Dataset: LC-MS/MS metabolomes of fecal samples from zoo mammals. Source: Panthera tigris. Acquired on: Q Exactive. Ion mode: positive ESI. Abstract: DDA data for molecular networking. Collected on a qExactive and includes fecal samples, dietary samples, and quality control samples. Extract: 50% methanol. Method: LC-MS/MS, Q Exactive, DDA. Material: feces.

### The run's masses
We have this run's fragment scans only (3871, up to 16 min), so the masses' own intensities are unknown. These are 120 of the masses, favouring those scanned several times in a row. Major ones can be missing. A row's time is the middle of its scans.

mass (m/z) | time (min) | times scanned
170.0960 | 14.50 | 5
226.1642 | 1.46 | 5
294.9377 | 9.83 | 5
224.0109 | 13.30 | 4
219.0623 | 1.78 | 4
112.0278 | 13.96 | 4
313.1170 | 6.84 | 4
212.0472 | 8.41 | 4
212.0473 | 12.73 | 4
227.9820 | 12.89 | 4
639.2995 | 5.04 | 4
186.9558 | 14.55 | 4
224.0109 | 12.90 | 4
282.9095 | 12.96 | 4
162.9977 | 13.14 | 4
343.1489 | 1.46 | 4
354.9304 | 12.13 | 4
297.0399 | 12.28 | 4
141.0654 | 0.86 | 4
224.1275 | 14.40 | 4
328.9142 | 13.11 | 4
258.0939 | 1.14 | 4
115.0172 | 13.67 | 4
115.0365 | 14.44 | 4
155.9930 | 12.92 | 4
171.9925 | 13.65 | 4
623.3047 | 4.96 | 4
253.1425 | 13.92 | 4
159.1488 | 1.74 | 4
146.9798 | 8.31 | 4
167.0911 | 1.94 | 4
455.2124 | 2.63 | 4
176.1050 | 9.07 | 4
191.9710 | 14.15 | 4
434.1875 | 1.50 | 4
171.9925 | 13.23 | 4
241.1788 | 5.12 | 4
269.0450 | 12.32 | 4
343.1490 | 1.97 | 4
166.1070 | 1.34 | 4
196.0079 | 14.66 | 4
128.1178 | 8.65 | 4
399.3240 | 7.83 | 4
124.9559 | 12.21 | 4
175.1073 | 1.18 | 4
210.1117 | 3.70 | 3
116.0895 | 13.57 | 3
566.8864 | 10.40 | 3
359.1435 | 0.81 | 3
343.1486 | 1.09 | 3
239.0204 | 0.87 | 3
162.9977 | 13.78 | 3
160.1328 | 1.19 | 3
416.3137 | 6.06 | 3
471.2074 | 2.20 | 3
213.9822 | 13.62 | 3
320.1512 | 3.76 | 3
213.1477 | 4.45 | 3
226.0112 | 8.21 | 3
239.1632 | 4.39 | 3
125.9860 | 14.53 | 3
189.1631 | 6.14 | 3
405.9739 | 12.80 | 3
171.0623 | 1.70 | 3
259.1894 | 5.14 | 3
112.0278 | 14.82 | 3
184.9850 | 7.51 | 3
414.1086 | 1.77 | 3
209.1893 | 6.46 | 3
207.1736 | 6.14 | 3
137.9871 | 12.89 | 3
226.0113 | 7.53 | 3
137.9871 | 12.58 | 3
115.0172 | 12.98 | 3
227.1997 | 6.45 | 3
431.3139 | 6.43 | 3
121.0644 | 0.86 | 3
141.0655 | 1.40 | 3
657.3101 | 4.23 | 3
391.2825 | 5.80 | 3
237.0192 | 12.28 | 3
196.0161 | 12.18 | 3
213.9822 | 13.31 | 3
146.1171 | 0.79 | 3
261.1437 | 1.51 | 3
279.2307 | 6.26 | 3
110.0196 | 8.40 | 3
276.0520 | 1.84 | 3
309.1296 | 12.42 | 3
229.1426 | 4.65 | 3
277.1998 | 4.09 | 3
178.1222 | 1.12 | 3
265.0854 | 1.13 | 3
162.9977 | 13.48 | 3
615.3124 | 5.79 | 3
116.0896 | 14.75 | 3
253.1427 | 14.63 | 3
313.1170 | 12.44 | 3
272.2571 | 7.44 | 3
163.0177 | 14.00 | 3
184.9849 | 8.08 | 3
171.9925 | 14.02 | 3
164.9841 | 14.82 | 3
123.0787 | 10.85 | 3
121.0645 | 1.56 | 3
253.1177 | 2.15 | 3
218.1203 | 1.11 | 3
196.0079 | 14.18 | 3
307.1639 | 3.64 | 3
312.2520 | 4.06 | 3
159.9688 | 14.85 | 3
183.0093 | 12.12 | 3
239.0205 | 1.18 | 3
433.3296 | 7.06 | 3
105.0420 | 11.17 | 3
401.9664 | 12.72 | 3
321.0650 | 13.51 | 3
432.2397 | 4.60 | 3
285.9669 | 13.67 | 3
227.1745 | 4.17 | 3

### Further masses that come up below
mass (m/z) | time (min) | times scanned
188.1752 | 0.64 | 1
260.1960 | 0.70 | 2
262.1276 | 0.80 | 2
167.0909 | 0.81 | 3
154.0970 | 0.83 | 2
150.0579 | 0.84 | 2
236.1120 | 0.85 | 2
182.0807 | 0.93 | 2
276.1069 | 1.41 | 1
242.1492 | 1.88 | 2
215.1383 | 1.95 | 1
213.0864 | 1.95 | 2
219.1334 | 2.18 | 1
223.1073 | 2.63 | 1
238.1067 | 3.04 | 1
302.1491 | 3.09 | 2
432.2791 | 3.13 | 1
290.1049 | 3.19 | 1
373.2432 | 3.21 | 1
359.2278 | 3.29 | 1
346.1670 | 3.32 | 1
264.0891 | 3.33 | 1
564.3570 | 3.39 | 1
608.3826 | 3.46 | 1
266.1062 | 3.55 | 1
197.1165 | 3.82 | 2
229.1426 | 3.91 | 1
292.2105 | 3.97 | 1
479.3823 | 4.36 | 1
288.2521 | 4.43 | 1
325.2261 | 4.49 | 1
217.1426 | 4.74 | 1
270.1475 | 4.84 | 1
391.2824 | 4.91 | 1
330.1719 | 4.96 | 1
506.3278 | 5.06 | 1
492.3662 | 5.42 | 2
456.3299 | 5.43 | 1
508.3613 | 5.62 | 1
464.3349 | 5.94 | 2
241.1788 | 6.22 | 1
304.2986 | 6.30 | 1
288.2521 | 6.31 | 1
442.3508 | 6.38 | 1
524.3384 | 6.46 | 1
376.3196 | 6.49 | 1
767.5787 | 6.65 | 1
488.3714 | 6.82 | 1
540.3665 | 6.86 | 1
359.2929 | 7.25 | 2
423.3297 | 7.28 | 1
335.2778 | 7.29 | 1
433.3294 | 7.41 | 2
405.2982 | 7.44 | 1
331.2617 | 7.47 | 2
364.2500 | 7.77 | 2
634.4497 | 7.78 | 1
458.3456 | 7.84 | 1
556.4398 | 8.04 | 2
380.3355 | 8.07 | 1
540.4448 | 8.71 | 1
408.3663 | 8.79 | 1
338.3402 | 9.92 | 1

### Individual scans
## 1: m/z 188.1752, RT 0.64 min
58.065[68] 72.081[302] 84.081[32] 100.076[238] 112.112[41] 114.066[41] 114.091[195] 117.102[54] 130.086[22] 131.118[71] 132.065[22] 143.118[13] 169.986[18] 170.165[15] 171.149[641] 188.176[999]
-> Best structure, with high confidence: N8-Acetylspermidine, CC(=O)NCCCCNCCCN (C9H21N3O, [M+H]+). Likely class: Carboximidic acids and derivatives.
Assigned peaks: 188.176 C9H22N3O+ precursor | 171.149 C9H19N2O+ loss of NH3 | 131.118 C6H15N2O+ from *NCCCCNC(C)=O | 117.102 C5H13N2O+ loss of C4H9N | 114.091 C6H12NO+ from *CCCCNC(C)=O | 112.112 C7H14N+ loss of C2H8N2O | 100.076 C5H10NO+ from *CCCNC(C)=O | 84.081 C5H10N+ | 72.081 C4H10N+ | 58.065 C3H8N+
Structure candidates for C9H21N3O [M+H]+, most likely first: N8-Acetylspermidine, CC(=O)NCCCCNCCCN 96% | other 4%

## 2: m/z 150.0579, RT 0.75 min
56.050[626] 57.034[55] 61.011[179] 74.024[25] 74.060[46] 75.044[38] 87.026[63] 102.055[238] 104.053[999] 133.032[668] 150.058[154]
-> Methionine, C5H11NO2S, [M+H]+, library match (level 2). SMILES CSCCC(N)C(=O)O. Class: Carboxylic acids and derivatives.
Assigned peaks: 150.058 C5H12NO2S+ precursor | 133.032 C5H9O2S+ loss of NH3 | 104.053 C4H10NS+ loss of CH2O2 | 102.055 C4H8NO2+ loss of CH4S | 87.026 C4H7S+ loss of CH5NO2 | 74.060 C3H8NO+ loss of C2H4OS | 74.024 C2H4NO2+ loss of C3H8S | 61.011 C2H5S+ loss of C3H7NO2 | 56.050 C3H6N+ loss of C2H6O2S

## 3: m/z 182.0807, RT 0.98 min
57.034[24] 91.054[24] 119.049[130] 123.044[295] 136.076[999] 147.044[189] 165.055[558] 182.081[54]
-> Level 2: Tyrosine | C9H11NO3 | [M+H]+ | NC(Cc1ccc(O)cc1)C(=O)O. Belongs to Organic acids and derivatives > Carboxylic acids and derivatives.
Assigned peaks: 182.081 C9H12NO3+ precursor | 165.055 C9H9O3+ loss of NH3 | 147.044 C9H7O2+ loss of H2O + NH3 | 136.076 C8H10NO+ loss of CH2O2 | 123.044 C7H7O2+ loss of C2H5NO | 119.049 C8H7O+ loss of CH5NO2 | 91.054 C7H7+ loss of C2H5NO3

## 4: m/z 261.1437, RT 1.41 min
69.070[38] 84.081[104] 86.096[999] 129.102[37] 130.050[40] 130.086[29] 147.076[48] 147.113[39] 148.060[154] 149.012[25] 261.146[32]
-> [M+H]+, C11H20N2O5, CC(C)CC(N)C(=O)NC(CCC(=O)O)C(=O)O, Leu-Glu [level 2] A positional isomer or stereoisomer could give the same spectrum. (Carboxylic acids and derivatives).
Assigned peaks: 261.146 C11H21N2O5+ precursor | 148.060 C5H10NO4+ | 147.113 C6H15N2O2+ | 147.076 C5H11N2O3+ | 130.086 C6H12NO2+ | 130.050 C5H8NO3+ | 129.102 C6H13N2O+ | 86.096 C5H12N+ | 84.081 C5H10N+ | 69.070 C5H9+

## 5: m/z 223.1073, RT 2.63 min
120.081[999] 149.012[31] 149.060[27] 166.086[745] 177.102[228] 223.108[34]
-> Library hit: Glycyl-L-phenylalanine; C11H14N2O3; [M+H]+; c1(CC(NC(=O)CN)C(=O)O)ccccc1. Compound class: Organic acids and derivatives > Carboxylic acids and derivatives.
Assigned peaks: 223.108 C11H15N2O3+ precursor | 177.102 C10H13N2O+ loss of CH2O2 | 166.086 C9H12NO2+ from *NC(Cc1ccccc1)C(=O)O | 149.060 C9H9O2+ from *C(Cc1ccccc1)C(=O)O | 120.081 C8H10N+ phenylalanine immonium

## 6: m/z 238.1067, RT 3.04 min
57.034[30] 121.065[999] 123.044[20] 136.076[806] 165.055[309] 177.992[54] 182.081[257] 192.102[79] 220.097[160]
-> [M+H]+ of C12H15NO4, probably 3-(4-hydroxyphenyl)-2-(propanoylamino)propanoic acid, CCC(=O)NC(Cc1ccc(O)cc1)C(=O)O. Likely class: Carboxylic acids and derivatives.
Assigned peaks: 220.097 C12H14NO3+ loss of H2O | 192.102 C11H14NO2+ loss of CH2O2 | 182.081 C9H12NO3+ from *NC(Cc1ccc(O)cc1)C(=O)O | 165.055 C9H9O3+ from *C(Cc1ccc(O)cc1)C(=O)O | 136.076 C8H10NO+ tyrosine immonium | 121.065 C8H9O+
Structure candidates for C12H15NO4 [M+H]+, most likely first: 3-(4-hydroxyphenyl)-2-(propanoylamino)propanoic acid, CCC(=O)NC(Cc1ccc(O)cc1)C(=O)O 85% | [2-(4-hydroxyphenyl)-1-(propanoylamino)ethyl] formate, CCC(=O)NC(Cc1ccc(O)cc1)OC=O 7% | other 8%

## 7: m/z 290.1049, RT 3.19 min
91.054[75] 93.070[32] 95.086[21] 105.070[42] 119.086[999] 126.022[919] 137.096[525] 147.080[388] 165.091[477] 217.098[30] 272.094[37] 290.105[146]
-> Tentatively the lipid FA 10:3;O amide of taurine (C12H19NO5S, [M+H]+).
Assigned peaks: 290.105 C12H20NO5S+ precursor | 165.091 C10H13O2+ | 147.080 C10H11O+ | 137.096 C9H13O+ | 126.022 C2H8NO3S+ | 119.086 C9H11+ | 105.070 C8H9+ | 91.054 C7H7+

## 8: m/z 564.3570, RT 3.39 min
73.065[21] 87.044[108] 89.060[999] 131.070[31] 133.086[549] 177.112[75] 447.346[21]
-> [M+NH4]+ of C24H50O13. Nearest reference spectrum dodecaethylene glycol, OCCOCCOCCOCCOCCOCCOCCOCCOCCOCCOCCOCCO; the fit is partial, so an isomer is as likely. Compound class: Organooxygen compounds.
Assigned peaks: 177.112 C8H17O4+ | 133.086 C6H13O3+ | 131.070 C6H11O3+ | 89.060 C4H9O2+ | 87.044 C4H7O2+ | 73.065 C4H9O+

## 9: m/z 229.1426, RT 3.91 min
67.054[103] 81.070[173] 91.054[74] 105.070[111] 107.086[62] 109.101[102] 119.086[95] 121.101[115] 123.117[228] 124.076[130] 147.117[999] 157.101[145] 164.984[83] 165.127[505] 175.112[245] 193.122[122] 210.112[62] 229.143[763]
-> [M+H]+ of C12H20O4. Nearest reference: FA 12:2;O2; the fit is partial. Belongs to fatty acid.
Assigned peaks: 229.143 C12H21O4+ precursor | 193.122 C12H17O2+ loss of 2 H2O | 175.112 C12H15O+ loss of 3 H2O | 165.127 C11H17O+ loss of CH2O2 + H2O | 157.101 C12H13+ | 147.117 C11H15+ | 123.117 C9H15+ | 121.101 C9H13+ | 119.086 C9H11+ | 109.101 C8H13+ | 107.086 C8H11+ | 105.070 C8H9+ | 91.054 C7H7+ | 81.070 C6H9+ | 67.054 C5H7+

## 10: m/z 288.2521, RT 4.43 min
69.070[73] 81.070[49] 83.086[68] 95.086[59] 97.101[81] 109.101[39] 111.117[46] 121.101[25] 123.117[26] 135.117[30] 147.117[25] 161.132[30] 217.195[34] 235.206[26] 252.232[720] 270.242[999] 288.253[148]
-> Tentatively the lipid SPB 16:1;O3 (C16H33NO3, [M+H]+).
Assigned peaks: 288.253 C16H34NO3+ precursor | 270.242 C16H32NO2+ loss of H2O | 252.232 C16H30NO+ loss of 2 H2O | 111.117 C8H15+ | 97.101 C7H13+ | 95.086 C7H11+ | 83.086 C6H11+ | 81.070 C6H9+ | 69.070 C5H9+

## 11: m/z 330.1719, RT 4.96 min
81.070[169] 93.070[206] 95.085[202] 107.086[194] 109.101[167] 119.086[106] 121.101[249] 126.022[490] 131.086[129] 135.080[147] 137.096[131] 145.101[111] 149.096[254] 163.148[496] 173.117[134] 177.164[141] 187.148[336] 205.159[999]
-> Tentatively the lipid FA 14:3 amide of taurine (C16H27NO4S, [M+H]+).
Assigned peaks: 205.159 C14H21O+ | 187.148 C14H19+ | 177.164 C13H21+ | 173.117 C9H17O3+ | 163.148 C12H19+ | 149.096 C10H13O+ | 145.101 C11H13+ | 137.096 C9H13O+ | 135.080 C9H11O+ | 131.086 C10H11+ | 126.022 C2H8NO3S+ | 121.101 C9H13+ | 119.086 C9H11+ | 109.101 C8H13+ | 107.086 C8H11+ | 95.085 C7H11+ | 93.070 C7H9+ | 81.070 C6H9+

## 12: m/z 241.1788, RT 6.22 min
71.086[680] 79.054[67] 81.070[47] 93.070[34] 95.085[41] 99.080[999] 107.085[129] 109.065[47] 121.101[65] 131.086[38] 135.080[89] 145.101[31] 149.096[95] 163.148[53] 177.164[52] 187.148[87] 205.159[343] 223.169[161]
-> Tentatively the lipid FA 14:2;O (C14H24O3, [M+H]+).
Assigned peaks: 223.169 C14H23O2+ loss of H2O | 205.159 C14H21O+ loss of 2 H2O | 187.148 C14H19+ loss of 3 H2O | 177.164 C13H21+ loss of CH2O2 + H2O | 163.148 C12H19+ loss of C2H6O3 | 121.101 C9H13+ | 109.065 C7H9O+ | 107.085 C8H11+ | 99.080 C6H11O+ | 95.085 C7H11+ | 81.070 C6H9+ | 79.054 C6H7+ | 71.086 C5H11+

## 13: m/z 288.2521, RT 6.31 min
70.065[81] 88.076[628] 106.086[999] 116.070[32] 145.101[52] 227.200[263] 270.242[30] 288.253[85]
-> Level 2: Lauryl diethanolamide | C16H33NO3 | [M+H]+ | CCCCCCCCCCCC(=O)N(CCO)CCO Branching and double-bond position are not determined by this spectrum. (Lipids and lipid-like molecules > Fatty Acyls).
Assigned peaks: 288.253 C16H34NO3+ precursor | 270.242 C16H32NO2+ loss of H2O | 227.200 C14H27O2+ loss of C2H7NO | 106.086 C4H12NO2+ | 88.076 C4H10NO+ | 70.065 C4H8N+

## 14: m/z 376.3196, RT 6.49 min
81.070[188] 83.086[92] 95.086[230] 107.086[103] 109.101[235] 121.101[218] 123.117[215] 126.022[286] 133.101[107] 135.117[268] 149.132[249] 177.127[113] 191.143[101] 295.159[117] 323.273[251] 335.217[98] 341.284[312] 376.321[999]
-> Tentatively CC(CCC(N)=O)C1CCC2C3CCC4CC(O)CCC4(C)C3CCC12C or a related isomer (C24H41NO2, [M+H]+). Likely class: Steroids and steroid derivatives.
Assigned peaks: 376.321 C24H42NO2+ precursor | 341.284 C24H37O+ loss of H2O + NH3 | 323.273 C24H35+ loss of 2 H2O + NH3 | 191.143 C13H19O+ | 177.127 C12H17O+ | 149.132 C11H17+ | 135.117 C10H15+ | 133.101 C10H13+ | 123.117 C9H15+ | 121.101 C9H13+ | 109.101 C8H13+ | 107.086 C8H11+ | 95.086 C7H11+ | 83.086 C6H11+ | 81.070 C6H9+
Structure candidates for C24H41NO2 [M+H]+, most likely first: CC(CCC(N)=O)C1CCC2C3CCC4CC(O)CCC4(C)C3CCC12C 36% | CC(CCC(N)=O)C1CCC2C3C(O)CC4CCCCC4(C)C3CCC12C 13% | other 51%

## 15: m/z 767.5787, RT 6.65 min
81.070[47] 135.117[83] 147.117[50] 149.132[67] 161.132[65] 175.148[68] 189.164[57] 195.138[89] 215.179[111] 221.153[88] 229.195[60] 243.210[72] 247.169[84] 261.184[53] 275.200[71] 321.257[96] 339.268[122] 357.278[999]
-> Tentatively CC(CCC(=O)OC1CCC2(C)C(CCC3C2CC(O)C2(C)C(C(C)CCC(=O)O)CCC32)C1)C1CCC2C3CCC4CC(O)CCC4(C)C3CC(O)C12C or a related isomer (C48H78O7, [M+H]+). Likely class: Steroids and steroid derivatives.
Assigned peaks: 357.278 C24H37O2+ | 339.268 C24H35O+ | 321.257 C24H33+ | 275.200 C18H27O2+ | 261.184 C17H25O2+ | 247.169 C16H23O2+ | 243.210 C18H27+ | 229.195 C17H25+ | 221.153 C14H21O2+ | 215.179 C16H23+ | 195.138 C12H19O2+ | 189.164 C14H21+ | 175.148 C13H19+ | 161.132 C12H17+ | 149.132 C11H17+ | 147.117 C11H15+ | 135.117 C10H15+ | 81.070 C6H9+

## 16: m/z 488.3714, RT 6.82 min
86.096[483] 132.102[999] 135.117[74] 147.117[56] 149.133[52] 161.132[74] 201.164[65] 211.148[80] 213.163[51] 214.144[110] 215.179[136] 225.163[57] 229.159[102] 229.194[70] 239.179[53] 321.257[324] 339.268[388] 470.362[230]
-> Tentatively leucinodeoxycholic acid, CC(C)CC(NC(=O)CCC(C)C1CCC2C3CCC4CC(O)CCC4(C)C3CC(O)C12C)C(=O)O or a related isomer (C30H51NO5, [M+H-H2O]+). Likely class: Steroids and steroid derivatives.
Assigned peaks: 470.362 C30H48NO3+ loss of H2O | 339.268 C24H35O+ | 239.179 C18H23+ | 229.194 C17H25+ | 229.159 C16H21O+ | 225.163 C17H21+ | 215.179 C16H23+ | 214.144 C11H20NO3+ | 213.163 C16H21+ | 211.148 C16H19+ | 201.164 C15H21+ | 161.132 C12H17+ | 149.133 C11H17+ | 147.117 C11H15+ | 135.117 C10H15+ | 132.102 C6H14NO2+ | 86.096 C5H12N+

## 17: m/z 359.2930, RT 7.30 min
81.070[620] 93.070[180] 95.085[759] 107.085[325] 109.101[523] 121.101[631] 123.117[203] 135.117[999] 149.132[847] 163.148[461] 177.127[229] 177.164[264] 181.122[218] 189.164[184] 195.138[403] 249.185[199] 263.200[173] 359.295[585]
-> Level 2: Lithocholic acid | C24H40O3 | [M+H-H2O]+ | CC(CCC(=O)O)C1CCC2C3CCC4CC(O)CCC4(C)C3CCC12C. Belongs to Lipids and lipid-like molecules > Steroids and steroid derivatives.
Assigned peaks: 359.295 C24H39O2+ precursor | 263.200 C17H27O2+ loss of C7H12 | 249.185 C16H25O2+ | 195.138 C12H19O2+ | 189.164 C14H21+ | 181.122 C11H17O2+ | 177.164 C13H21+ | 177.127 C12H17O+ | 163.148 C12H19+ | 149.132 C11H17+ | 135.117 C10H15+ | 123.117 C9H15+ | 121.101 C9H13+ | 109.101 C8H13+ | 107.085 C8H11+ | 95.085 C7H11+ | 93.070 C7H9+ | 81.070 C6H9+

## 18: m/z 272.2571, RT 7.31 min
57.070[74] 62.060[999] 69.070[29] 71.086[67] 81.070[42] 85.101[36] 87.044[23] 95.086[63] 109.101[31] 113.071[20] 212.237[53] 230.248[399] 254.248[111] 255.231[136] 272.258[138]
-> Fragments are those of a N-acylethanolamine. Mass fits NAE 14:0, C16H33NO2, as [M+H]+.
Assigned peaks: 272.258 C16H34NO2+ precursor | 255.231 C16H31O2+ loss of NH3 | 254.248 C16H32NO+ loss of H2O | 230.248 C14H32NO+ loss of C2H2O | 212.237 C14H30N+ loss of C2H4O2 | 95.086 C7H11+ | 81.070 C6H9+ | 71.086 C5H11+ | 62.060 C2H8NO+ | 57.070 C4H9+

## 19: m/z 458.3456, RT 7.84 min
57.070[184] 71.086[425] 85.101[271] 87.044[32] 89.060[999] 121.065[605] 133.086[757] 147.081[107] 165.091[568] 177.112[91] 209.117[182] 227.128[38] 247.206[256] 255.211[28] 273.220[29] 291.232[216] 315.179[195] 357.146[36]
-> Tentatively CCCCCCCCCc1ccc(OCCOCCOCCOCCOCCO)cc1 or a related isomer (C25H44O6, [M+NH4]+). Likely class: Benzene and substituted derivatives.
Assigned peaks: 315.179 C16H27O6+ | 247.206 C17H27O+ | 209.117 C12H17O3+ | 165.091 C10H13O2+ | 147.081 C10H11O+ | 121.065 C8H9O+ | 85.101 C6H13+ | 71.086 C5H11+ | 57.070 C4H9+
Structure candidates for C25H44O6 [M+NH4]+, most likely first: CCCCCCCCCc1ccc(OCCOCCOCCOCCOCCO)cc1 17% | CCCCCCC(C)(C)c1ccc(OCCOCCOCCOCCOCCO)cc1 13% | other 70%

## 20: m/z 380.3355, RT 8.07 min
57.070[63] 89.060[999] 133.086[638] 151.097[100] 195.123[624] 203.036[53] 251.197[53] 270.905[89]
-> Tentatively 3,6,9,12-Tetraoxatetracosan-1-ol, CCCCCCCCCCCCOCCOCCOCCOCCO or a related isomer (C20H42O5, [M+NH4]+). Likely class: Organooxygen compounds.
Assigned peaks: 195.123 C8H19O5+ | 151.097 C6H15O4+ | 57.070 C4H9+

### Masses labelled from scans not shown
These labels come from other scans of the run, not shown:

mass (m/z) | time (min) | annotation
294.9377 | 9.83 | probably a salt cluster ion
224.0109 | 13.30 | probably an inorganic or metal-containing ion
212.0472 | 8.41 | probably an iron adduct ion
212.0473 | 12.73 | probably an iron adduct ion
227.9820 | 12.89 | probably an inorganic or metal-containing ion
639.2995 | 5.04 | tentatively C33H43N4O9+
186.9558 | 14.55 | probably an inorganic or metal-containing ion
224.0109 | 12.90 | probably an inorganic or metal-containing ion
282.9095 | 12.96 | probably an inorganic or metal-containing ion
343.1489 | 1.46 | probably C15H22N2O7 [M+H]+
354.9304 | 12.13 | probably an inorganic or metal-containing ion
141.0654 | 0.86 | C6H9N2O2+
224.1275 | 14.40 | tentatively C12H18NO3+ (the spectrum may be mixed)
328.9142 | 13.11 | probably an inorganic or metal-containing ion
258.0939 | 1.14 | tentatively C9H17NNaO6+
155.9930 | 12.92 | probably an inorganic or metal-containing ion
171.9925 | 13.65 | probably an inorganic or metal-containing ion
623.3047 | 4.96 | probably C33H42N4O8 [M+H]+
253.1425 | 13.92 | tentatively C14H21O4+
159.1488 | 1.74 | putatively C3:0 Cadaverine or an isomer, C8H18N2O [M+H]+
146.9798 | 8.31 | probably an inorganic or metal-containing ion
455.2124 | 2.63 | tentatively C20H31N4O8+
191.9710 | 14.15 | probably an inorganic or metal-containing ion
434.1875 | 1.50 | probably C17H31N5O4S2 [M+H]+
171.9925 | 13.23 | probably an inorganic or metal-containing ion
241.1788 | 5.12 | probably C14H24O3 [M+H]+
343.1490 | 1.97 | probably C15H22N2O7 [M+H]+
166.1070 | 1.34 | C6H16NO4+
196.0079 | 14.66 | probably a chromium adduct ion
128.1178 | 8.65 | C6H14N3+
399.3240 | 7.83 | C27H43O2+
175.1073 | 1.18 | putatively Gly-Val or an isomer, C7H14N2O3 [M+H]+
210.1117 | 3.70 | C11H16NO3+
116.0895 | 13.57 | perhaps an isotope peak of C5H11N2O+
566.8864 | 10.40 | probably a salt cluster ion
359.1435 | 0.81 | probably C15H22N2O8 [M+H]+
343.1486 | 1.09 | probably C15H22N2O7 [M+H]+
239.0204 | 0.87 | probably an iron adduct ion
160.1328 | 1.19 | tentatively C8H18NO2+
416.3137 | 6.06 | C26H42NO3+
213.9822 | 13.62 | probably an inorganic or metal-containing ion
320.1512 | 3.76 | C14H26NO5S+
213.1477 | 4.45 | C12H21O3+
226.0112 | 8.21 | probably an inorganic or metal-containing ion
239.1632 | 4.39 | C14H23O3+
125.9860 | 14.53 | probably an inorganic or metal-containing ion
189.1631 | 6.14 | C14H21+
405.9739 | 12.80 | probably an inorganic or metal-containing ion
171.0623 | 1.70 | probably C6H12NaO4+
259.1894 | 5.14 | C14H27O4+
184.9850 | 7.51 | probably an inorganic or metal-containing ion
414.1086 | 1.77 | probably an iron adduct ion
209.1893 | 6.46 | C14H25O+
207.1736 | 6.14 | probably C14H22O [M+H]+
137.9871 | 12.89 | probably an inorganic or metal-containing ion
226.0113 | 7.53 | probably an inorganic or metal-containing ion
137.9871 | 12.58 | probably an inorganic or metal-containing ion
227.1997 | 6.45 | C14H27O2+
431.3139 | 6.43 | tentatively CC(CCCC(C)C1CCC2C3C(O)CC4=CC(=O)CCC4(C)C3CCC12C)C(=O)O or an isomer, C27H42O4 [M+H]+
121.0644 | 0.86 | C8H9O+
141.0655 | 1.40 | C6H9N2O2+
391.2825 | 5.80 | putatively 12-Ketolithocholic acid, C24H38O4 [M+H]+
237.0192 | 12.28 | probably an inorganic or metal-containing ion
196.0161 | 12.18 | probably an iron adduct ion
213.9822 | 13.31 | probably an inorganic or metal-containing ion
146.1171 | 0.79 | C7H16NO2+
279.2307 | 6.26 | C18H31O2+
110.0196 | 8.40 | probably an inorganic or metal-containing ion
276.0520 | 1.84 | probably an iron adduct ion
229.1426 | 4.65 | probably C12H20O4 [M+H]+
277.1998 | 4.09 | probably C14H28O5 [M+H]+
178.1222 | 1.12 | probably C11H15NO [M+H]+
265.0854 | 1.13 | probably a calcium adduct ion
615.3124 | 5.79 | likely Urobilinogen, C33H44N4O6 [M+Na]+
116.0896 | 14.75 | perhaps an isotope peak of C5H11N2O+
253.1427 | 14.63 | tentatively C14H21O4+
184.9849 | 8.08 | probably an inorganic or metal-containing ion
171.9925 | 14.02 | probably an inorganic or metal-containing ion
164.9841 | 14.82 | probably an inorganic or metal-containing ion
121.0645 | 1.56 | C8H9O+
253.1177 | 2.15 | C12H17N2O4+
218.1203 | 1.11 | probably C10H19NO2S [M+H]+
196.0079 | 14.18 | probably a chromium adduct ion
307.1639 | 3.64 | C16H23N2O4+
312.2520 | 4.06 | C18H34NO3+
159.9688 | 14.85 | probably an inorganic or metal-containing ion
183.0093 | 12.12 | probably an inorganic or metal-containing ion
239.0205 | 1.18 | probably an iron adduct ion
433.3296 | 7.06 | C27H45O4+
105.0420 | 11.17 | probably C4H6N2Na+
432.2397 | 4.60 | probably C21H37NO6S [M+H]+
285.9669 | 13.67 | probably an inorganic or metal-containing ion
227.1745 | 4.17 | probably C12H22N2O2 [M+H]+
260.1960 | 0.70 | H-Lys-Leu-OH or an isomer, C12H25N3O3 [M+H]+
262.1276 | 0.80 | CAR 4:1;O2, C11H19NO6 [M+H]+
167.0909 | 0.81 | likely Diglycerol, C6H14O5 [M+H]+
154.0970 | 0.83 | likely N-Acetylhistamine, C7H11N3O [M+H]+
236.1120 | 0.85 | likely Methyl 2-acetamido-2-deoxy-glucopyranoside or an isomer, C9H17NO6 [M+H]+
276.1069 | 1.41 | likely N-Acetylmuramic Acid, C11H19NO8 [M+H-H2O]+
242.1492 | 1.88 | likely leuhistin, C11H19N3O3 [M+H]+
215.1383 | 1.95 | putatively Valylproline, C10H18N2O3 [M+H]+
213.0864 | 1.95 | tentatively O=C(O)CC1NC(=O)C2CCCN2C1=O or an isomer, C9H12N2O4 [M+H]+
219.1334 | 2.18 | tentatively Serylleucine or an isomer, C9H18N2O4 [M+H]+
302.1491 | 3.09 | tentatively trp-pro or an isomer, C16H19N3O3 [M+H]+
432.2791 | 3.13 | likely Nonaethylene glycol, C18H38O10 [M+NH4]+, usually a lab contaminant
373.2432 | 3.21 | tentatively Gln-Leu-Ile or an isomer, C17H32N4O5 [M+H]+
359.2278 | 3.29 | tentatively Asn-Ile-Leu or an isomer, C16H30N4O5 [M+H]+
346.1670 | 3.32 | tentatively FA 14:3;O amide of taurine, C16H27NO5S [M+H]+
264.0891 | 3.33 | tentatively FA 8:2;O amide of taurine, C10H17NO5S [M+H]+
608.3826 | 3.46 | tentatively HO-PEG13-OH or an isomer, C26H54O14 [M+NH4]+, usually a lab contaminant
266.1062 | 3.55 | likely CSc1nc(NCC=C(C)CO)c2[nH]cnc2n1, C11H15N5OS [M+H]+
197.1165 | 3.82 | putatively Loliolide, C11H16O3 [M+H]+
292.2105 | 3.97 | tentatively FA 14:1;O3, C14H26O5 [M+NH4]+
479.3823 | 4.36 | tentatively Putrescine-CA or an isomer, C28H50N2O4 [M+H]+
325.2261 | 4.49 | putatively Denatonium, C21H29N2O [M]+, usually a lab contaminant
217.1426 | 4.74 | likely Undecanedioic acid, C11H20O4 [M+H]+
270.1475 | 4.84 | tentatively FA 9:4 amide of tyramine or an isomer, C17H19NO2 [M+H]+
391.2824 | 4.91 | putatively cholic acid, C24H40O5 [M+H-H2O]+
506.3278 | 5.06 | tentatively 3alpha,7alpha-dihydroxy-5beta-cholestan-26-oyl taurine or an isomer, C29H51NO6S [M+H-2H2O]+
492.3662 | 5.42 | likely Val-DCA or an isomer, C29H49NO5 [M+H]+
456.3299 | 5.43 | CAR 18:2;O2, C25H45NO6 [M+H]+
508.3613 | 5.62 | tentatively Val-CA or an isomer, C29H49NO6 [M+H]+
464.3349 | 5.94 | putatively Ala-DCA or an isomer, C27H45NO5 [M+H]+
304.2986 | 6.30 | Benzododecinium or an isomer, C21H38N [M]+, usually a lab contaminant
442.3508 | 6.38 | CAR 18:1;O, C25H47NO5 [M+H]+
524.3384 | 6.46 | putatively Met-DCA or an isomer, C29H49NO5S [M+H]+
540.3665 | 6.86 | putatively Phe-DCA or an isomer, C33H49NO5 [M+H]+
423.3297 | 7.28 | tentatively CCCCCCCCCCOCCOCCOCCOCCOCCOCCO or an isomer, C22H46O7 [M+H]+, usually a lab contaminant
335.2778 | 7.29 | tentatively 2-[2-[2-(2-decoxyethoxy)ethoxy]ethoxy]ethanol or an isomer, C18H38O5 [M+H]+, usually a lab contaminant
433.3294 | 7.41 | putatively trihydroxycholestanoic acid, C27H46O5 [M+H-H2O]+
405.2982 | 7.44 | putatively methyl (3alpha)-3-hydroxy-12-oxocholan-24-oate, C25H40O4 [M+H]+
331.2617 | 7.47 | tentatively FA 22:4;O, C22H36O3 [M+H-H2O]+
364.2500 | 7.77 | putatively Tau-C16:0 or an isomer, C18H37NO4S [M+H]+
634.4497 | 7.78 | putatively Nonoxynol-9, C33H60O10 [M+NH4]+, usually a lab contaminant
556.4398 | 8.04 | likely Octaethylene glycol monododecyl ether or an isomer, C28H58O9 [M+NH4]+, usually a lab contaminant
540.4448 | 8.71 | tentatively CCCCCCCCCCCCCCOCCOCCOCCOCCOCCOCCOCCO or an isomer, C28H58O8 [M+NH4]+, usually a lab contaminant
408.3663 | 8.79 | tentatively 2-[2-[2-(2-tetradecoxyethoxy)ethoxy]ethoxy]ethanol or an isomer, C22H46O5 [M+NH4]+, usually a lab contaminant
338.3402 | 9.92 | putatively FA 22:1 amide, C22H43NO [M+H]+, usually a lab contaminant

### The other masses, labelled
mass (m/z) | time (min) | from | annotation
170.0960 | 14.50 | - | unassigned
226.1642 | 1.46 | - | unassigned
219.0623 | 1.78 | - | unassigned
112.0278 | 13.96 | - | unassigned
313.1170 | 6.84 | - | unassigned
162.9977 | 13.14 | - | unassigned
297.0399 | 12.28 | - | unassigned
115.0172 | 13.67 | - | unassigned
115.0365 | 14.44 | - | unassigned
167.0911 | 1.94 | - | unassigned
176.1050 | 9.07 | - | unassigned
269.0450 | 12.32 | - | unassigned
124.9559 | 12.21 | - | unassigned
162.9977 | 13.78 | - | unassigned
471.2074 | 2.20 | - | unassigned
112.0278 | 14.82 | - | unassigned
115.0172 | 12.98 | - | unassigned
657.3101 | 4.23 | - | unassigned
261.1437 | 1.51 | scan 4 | putatively Leu-Glu or an isomer, C11H20N2O5 [M+H]+
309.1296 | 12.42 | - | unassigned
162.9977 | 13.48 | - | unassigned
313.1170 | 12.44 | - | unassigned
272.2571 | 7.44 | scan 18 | NAE 14:0, C16H33NO2 [M+H]+
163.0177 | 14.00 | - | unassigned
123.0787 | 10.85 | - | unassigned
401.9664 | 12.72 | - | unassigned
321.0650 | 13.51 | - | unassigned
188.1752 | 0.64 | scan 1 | N8-Acetylspermidine, C9H21N3O [M+H]+
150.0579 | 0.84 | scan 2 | putatively Methionine, C5H11NO2S [M+H]+
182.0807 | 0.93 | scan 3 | putatively Tyrosine, C9H11NO3 [M+H]+
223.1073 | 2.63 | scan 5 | putatively Glycyl-L-phenylalanine, C11H14N2O3 [M+H]+
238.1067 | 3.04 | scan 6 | likely 3-(4-hydroxyphenyl)-2-(propanoylamino)propanoic acid, C12H15NO4 [M+H]+
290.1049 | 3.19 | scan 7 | tentatively FA 10:3;O amide of taurine, C12H19NO5S [M+H]+
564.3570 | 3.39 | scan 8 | tentatively dodecaethylene glycol or an isomer, C24H50O13 [M+NH4]+, usually a lab contaminant
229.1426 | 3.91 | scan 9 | tentatively FA 12:2;O2 or an isomer, C12H20O4 [M+H]+
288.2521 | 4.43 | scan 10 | tentatively SPB 16:1;O3, C16H33NO3 [M+H]+
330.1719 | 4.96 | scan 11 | tentatively FA 14:3 amide of taurine, C16H27NO4S [M+H]+
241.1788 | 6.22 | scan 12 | tentatively FA 14:2;O, C14H24O3 [M+H]+
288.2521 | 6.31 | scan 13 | putatively Lauryl diethanolamide or an isomer, C16H33NO3 [M+H]+, usually a lab contaminant
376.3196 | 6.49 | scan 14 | tentatively CC(CCC(N)=O)C1CCC2C3CCC4CC(O)CCC4(C)C3CCC12C or an isomer, C24H41NO2 [M+H]+
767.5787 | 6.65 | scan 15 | tentatively CC(CCC(=O)OC1CCC2(C)C(CCC3C2CC(O)C2(C)C(C(C)CCC(=O)O)CCC32)C1)C1CCC2C3CCC4CC(O)CCC4(C)C3CC(O)C12C or an isomer, C48H78O7 [M+H]+
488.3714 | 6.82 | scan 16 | tentatively leucinodeoxycholic acid or an isomer, C30H51NO5 [M+H-H2O]+
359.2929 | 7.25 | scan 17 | putatively Lithocholic acid, C24H40O3 [M+H-H2O]+
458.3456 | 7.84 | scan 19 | tentatively CCCCCCCCCc1ccc(OCCOCCOCCOCCOCCO)cc1 or an isomer, C25H44O6 [M+NH4]+, usually a lab contaminant
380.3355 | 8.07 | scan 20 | tentatively 3,6,9,12-Tetraoxatetracosan-1-ol or an isomer, C20H42O5 [M+NH4]+, usually a lab contaminant

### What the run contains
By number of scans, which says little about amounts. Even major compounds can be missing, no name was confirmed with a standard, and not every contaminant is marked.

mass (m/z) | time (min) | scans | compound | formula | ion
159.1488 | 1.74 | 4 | putatively C3:0 Cadaverine or an isomer | C8H18N2O | [M+H]+
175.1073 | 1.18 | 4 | putatively Gly-Val or an isomer | C7H14N2O3 | [M+H]+
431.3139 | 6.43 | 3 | tentatively CC(CCCC(C)C1CCC2C3C(O)CC4=CC(=O)CCC4(C)C3CCC12C)C(=O)O or an isomer | C27H42O4 | [M+H]+
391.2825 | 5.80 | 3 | putatively 12-Ketolithocholic acid | C24H38O4 | [M+H]+
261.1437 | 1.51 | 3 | putatively Leu-Glu or an isomer | C11H20N2O5 | [M+H]+
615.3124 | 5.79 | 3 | likely Urobilinogen | C33H44N4O6 | [M+Na]+
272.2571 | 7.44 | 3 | NAE 14:0 | C16H33NO2 | [M+H]+
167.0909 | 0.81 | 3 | likely Diglycerol | C6H14O5 | [M+H]+
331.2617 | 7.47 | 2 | tentatively FA 22:4;O | C22H36O3 | [M+H-H2O]+
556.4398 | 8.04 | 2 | likely Octaethylene glycol monododecyl ether or an isomer, usually a lab contaminant | C28H58O9 | [M+NH4]+
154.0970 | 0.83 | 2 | likely N-Acetylhistamine | C7H11N3O | [M+H]+
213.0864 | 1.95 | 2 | tentatively O=C(O)CC1NC(=O)C2CCCN2C1=O or an isomer | C9H12N2O4 | [M+H]+
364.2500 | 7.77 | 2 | putatively Tau-C16:0 or an isomer | C18H37NO4S | [M+H]+
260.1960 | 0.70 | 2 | H-Lys-Leu-OH or an isomer | C12H25N3O3 | [M+H]+
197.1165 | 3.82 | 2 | putatively Loliolide | C11H16O3 | [M+H]+
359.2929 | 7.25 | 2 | putatively Lithocholic acid | C24H40O3 | [M+H-H2O]+
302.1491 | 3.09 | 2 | tentatively trp-pro or an isomer | C16H19N3O3 | [M+H]+
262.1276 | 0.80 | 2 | CAR 4:1;O2 | C11H19NO6 | [M+H]+
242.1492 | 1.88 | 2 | likely leuhistin | C11H19N3O3 | [M+H]+
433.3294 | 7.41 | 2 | putatively trihydroxycholestanoic acid | C27H46O5 | [M+H-H2O]+
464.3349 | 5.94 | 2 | putatively Ala-DCA or an isomer | C27H45NO5 | [M+H]+
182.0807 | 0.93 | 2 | putatively Tyrosine | C9H11NO3 | [M+H]+
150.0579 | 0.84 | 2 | putatively Methionine | C5H11NO2S | [M+H]+
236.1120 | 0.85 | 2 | likely Methyl 2-acetamido-2-deoxy-glucopyranoside or an isomer | C9H17NO6 | [M+H]+
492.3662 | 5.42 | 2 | likely Val-DCA or an isomer | C29H49NO5 | [M+H]+
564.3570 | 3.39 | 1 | tentatively dodecaethylene glycol or an isomer, usually a lab contaminant | C24H50O13 | [M+NH4]+
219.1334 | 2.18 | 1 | tentatively Serylleucine or an isomer | C9H18N2O4 | [M+H]+
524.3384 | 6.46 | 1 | putatively Met-DCA or an isomer | C29H49NO5S | [M+H]+
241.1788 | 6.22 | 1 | tentatively FA 14:2;O | C14H24O3 | [M+H]+
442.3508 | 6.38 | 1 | CAR 18:1;O | C25H47NO5 | [M+H]+
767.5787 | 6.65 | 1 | tentatively CC(CCC(=O)OC1CCC2(C)C(CCC3C2CC(O)C2(C)C(C(C)CCC(=O)O)CCC32)C1)C1CCC2C3CCC4CC(O)CCC4(C)C3CC(O)C12C or an isomer | C48H78O7 | [M+H]+
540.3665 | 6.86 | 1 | putatively Phe-DCA or an isomer | C33H49NO5 | [M+H]+
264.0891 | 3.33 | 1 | tentatively FA 8:2;O amide of taurine | C10H17NO5S | [M+H]+
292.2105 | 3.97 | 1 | tentatively FA 14:1;O3 | C14H26O5 | [M+NH4]+
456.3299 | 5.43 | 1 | CAR 18:2;O2 | C25H45NO6 | [M+H]+
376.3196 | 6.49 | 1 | tentatively CC(CCC(N)=O)C1CCC2C3CCC4CC(O)CCC4(C)C3CCC12C or an isomer | C24H41NO2 | [M+H]+
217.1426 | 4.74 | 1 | likely Undecanedioic acid | C11H20O4 | [M+H]+
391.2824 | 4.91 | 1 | putatively cholic acid | C24H40O5 | [M+H-H2O]+
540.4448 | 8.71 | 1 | tentatively CCCCCCCCCCCCCCOCCOCCOCCOCCOCCOCCOCCO or an isomer, usually a lab contaminant | C28H58O8 | [M+NH4]+
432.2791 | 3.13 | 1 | likely Nonaethylene glycol, usually a lab contaminant | C18H38O10 | [M+NH4]+
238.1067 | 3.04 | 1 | likely 3-(4-hydroxyphenyl)-2-(propanoylamino)propanoic acid | C12H15NO4 | [M+H]+
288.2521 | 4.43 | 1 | tentatively SPB 16:1;O3 | C16H33NO3 | [M+H]+
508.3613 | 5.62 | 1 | tentatively Val-CA or an isomer | C29H49NO6 | [M+H]+
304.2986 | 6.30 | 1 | Benzododecinium or an isomer, usually a lab contaminant | C21H38N | [M]+
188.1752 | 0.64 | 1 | N8-Acetylspermidine | C9H21N3O | [M+H]+
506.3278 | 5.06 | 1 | tentatively 3alpha,7alpha-dihydroxy-5beta-cholestan-26-oyl taurine or an isomer | C29H51NO6S | [M+H-2H2O]+
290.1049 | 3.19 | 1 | tentatively FA 10:3;O amide of taurine | C12H19NO5S | [M+H]+
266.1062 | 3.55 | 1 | likely CSc1nc(NCC=C(C)CO)c2[nH]cnc2n1 | C11H15N5OS | [M+H]+
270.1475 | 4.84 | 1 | tentatively FA 9:4 amide of tyramine or an isomer | C17H19NO2 | [M+H]+
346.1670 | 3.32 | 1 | tentatively FA 14:3;O amide of taurine | C16H27NO5S | [M+H]+
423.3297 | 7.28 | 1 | tentatively CCCCCCCCCCOCCOCCOCCOCCOCCOCCO or an isomer, usually a lab contaminant | C22H46O7 | [M+H]+
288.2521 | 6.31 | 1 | putatively Lauryl diethanolamide or an isomer, usually a lab contaminant | C16H33NO3 | [M+H]+
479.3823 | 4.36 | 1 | tentatively Putrescine-CA or an isomer | C28H50N2O4 | [M+H]+
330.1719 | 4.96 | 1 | tentatively FA 14:3 amide of taurine | C16H27NO4S | [M+H]+
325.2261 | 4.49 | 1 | putatively Denatonium, usually a lab contaminant | C21H29N2O | [M]+
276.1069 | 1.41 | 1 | likely N-Acetylmuramic Acid | C11H19NO8 | [M+H-H2O]+
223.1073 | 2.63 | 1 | putatively Glycyl-L-phenylalanine | C11H14N2O3 | [M+H]+
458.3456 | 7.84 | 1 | tentatively CCCCCCCCCc1ccc(OCCOCCOCCOCCOCCO)cc1 or an isomer, usually a lab contaminant | C25H44O6 | [M+NH4]+
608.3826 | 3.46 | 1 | tentatively HO-PEG13-OH or an isomer, usually a lab contaminant | C26H54O14 | [M+NH4]+
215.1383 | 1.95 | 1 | putatively Valylproline | C10H18N2O3 | [M+H]+
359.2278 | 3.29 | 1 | tentatively Asn-Ile-Leu or an isomer | C16H30N4O5 | [M+H]+
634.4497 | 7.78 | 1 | putatively Nonoxynol-9, usually a lab contaminant | C33H60O10 | [M+NH4]+
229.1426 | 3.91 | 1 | tentatively FA 12:2;O2 or an isomer | C12H20O4 | [M+H]+
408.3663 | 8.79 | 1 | tentatively 2-[2-[2-(2-tetradecoxyethoxy)ethoxy]ethoxy]ethanol or an isomer, usually a lab contaminant | C22H46O5 | [M+NH4]+
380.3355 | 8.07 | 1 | tentatively 3,6,9,12-Tetraoxatetracosan-1-ol or an isomer, usually a lab contaminant | C20H42O5 | [M+NH4]+
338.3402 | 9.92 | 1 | putatively FA 22:1 amide, usually a lab contaminant | C22H43NO | [M+H]+
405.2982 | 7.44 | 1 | putatively methyl (3alpha)-3-hydroxy-12-oxocholan-24-oate | C25H40O4 | [M+H]+
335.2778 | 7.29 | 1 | tentatively 2-[2-[2-(2-decoxyethoxy)ethoxy]ethoxy]ethanol or an isomer, usually a lab contaminant | C18H38O5 | [M+H]+
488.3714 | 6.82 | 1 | tentatively leucinodeoxycholic acid or an isomer | C30H51NO5 | [M+H-H2O]+
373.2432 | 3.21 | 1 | tentatively Gln-Leu-Ile or an isomer | C17H32N4O5 | [M+H]+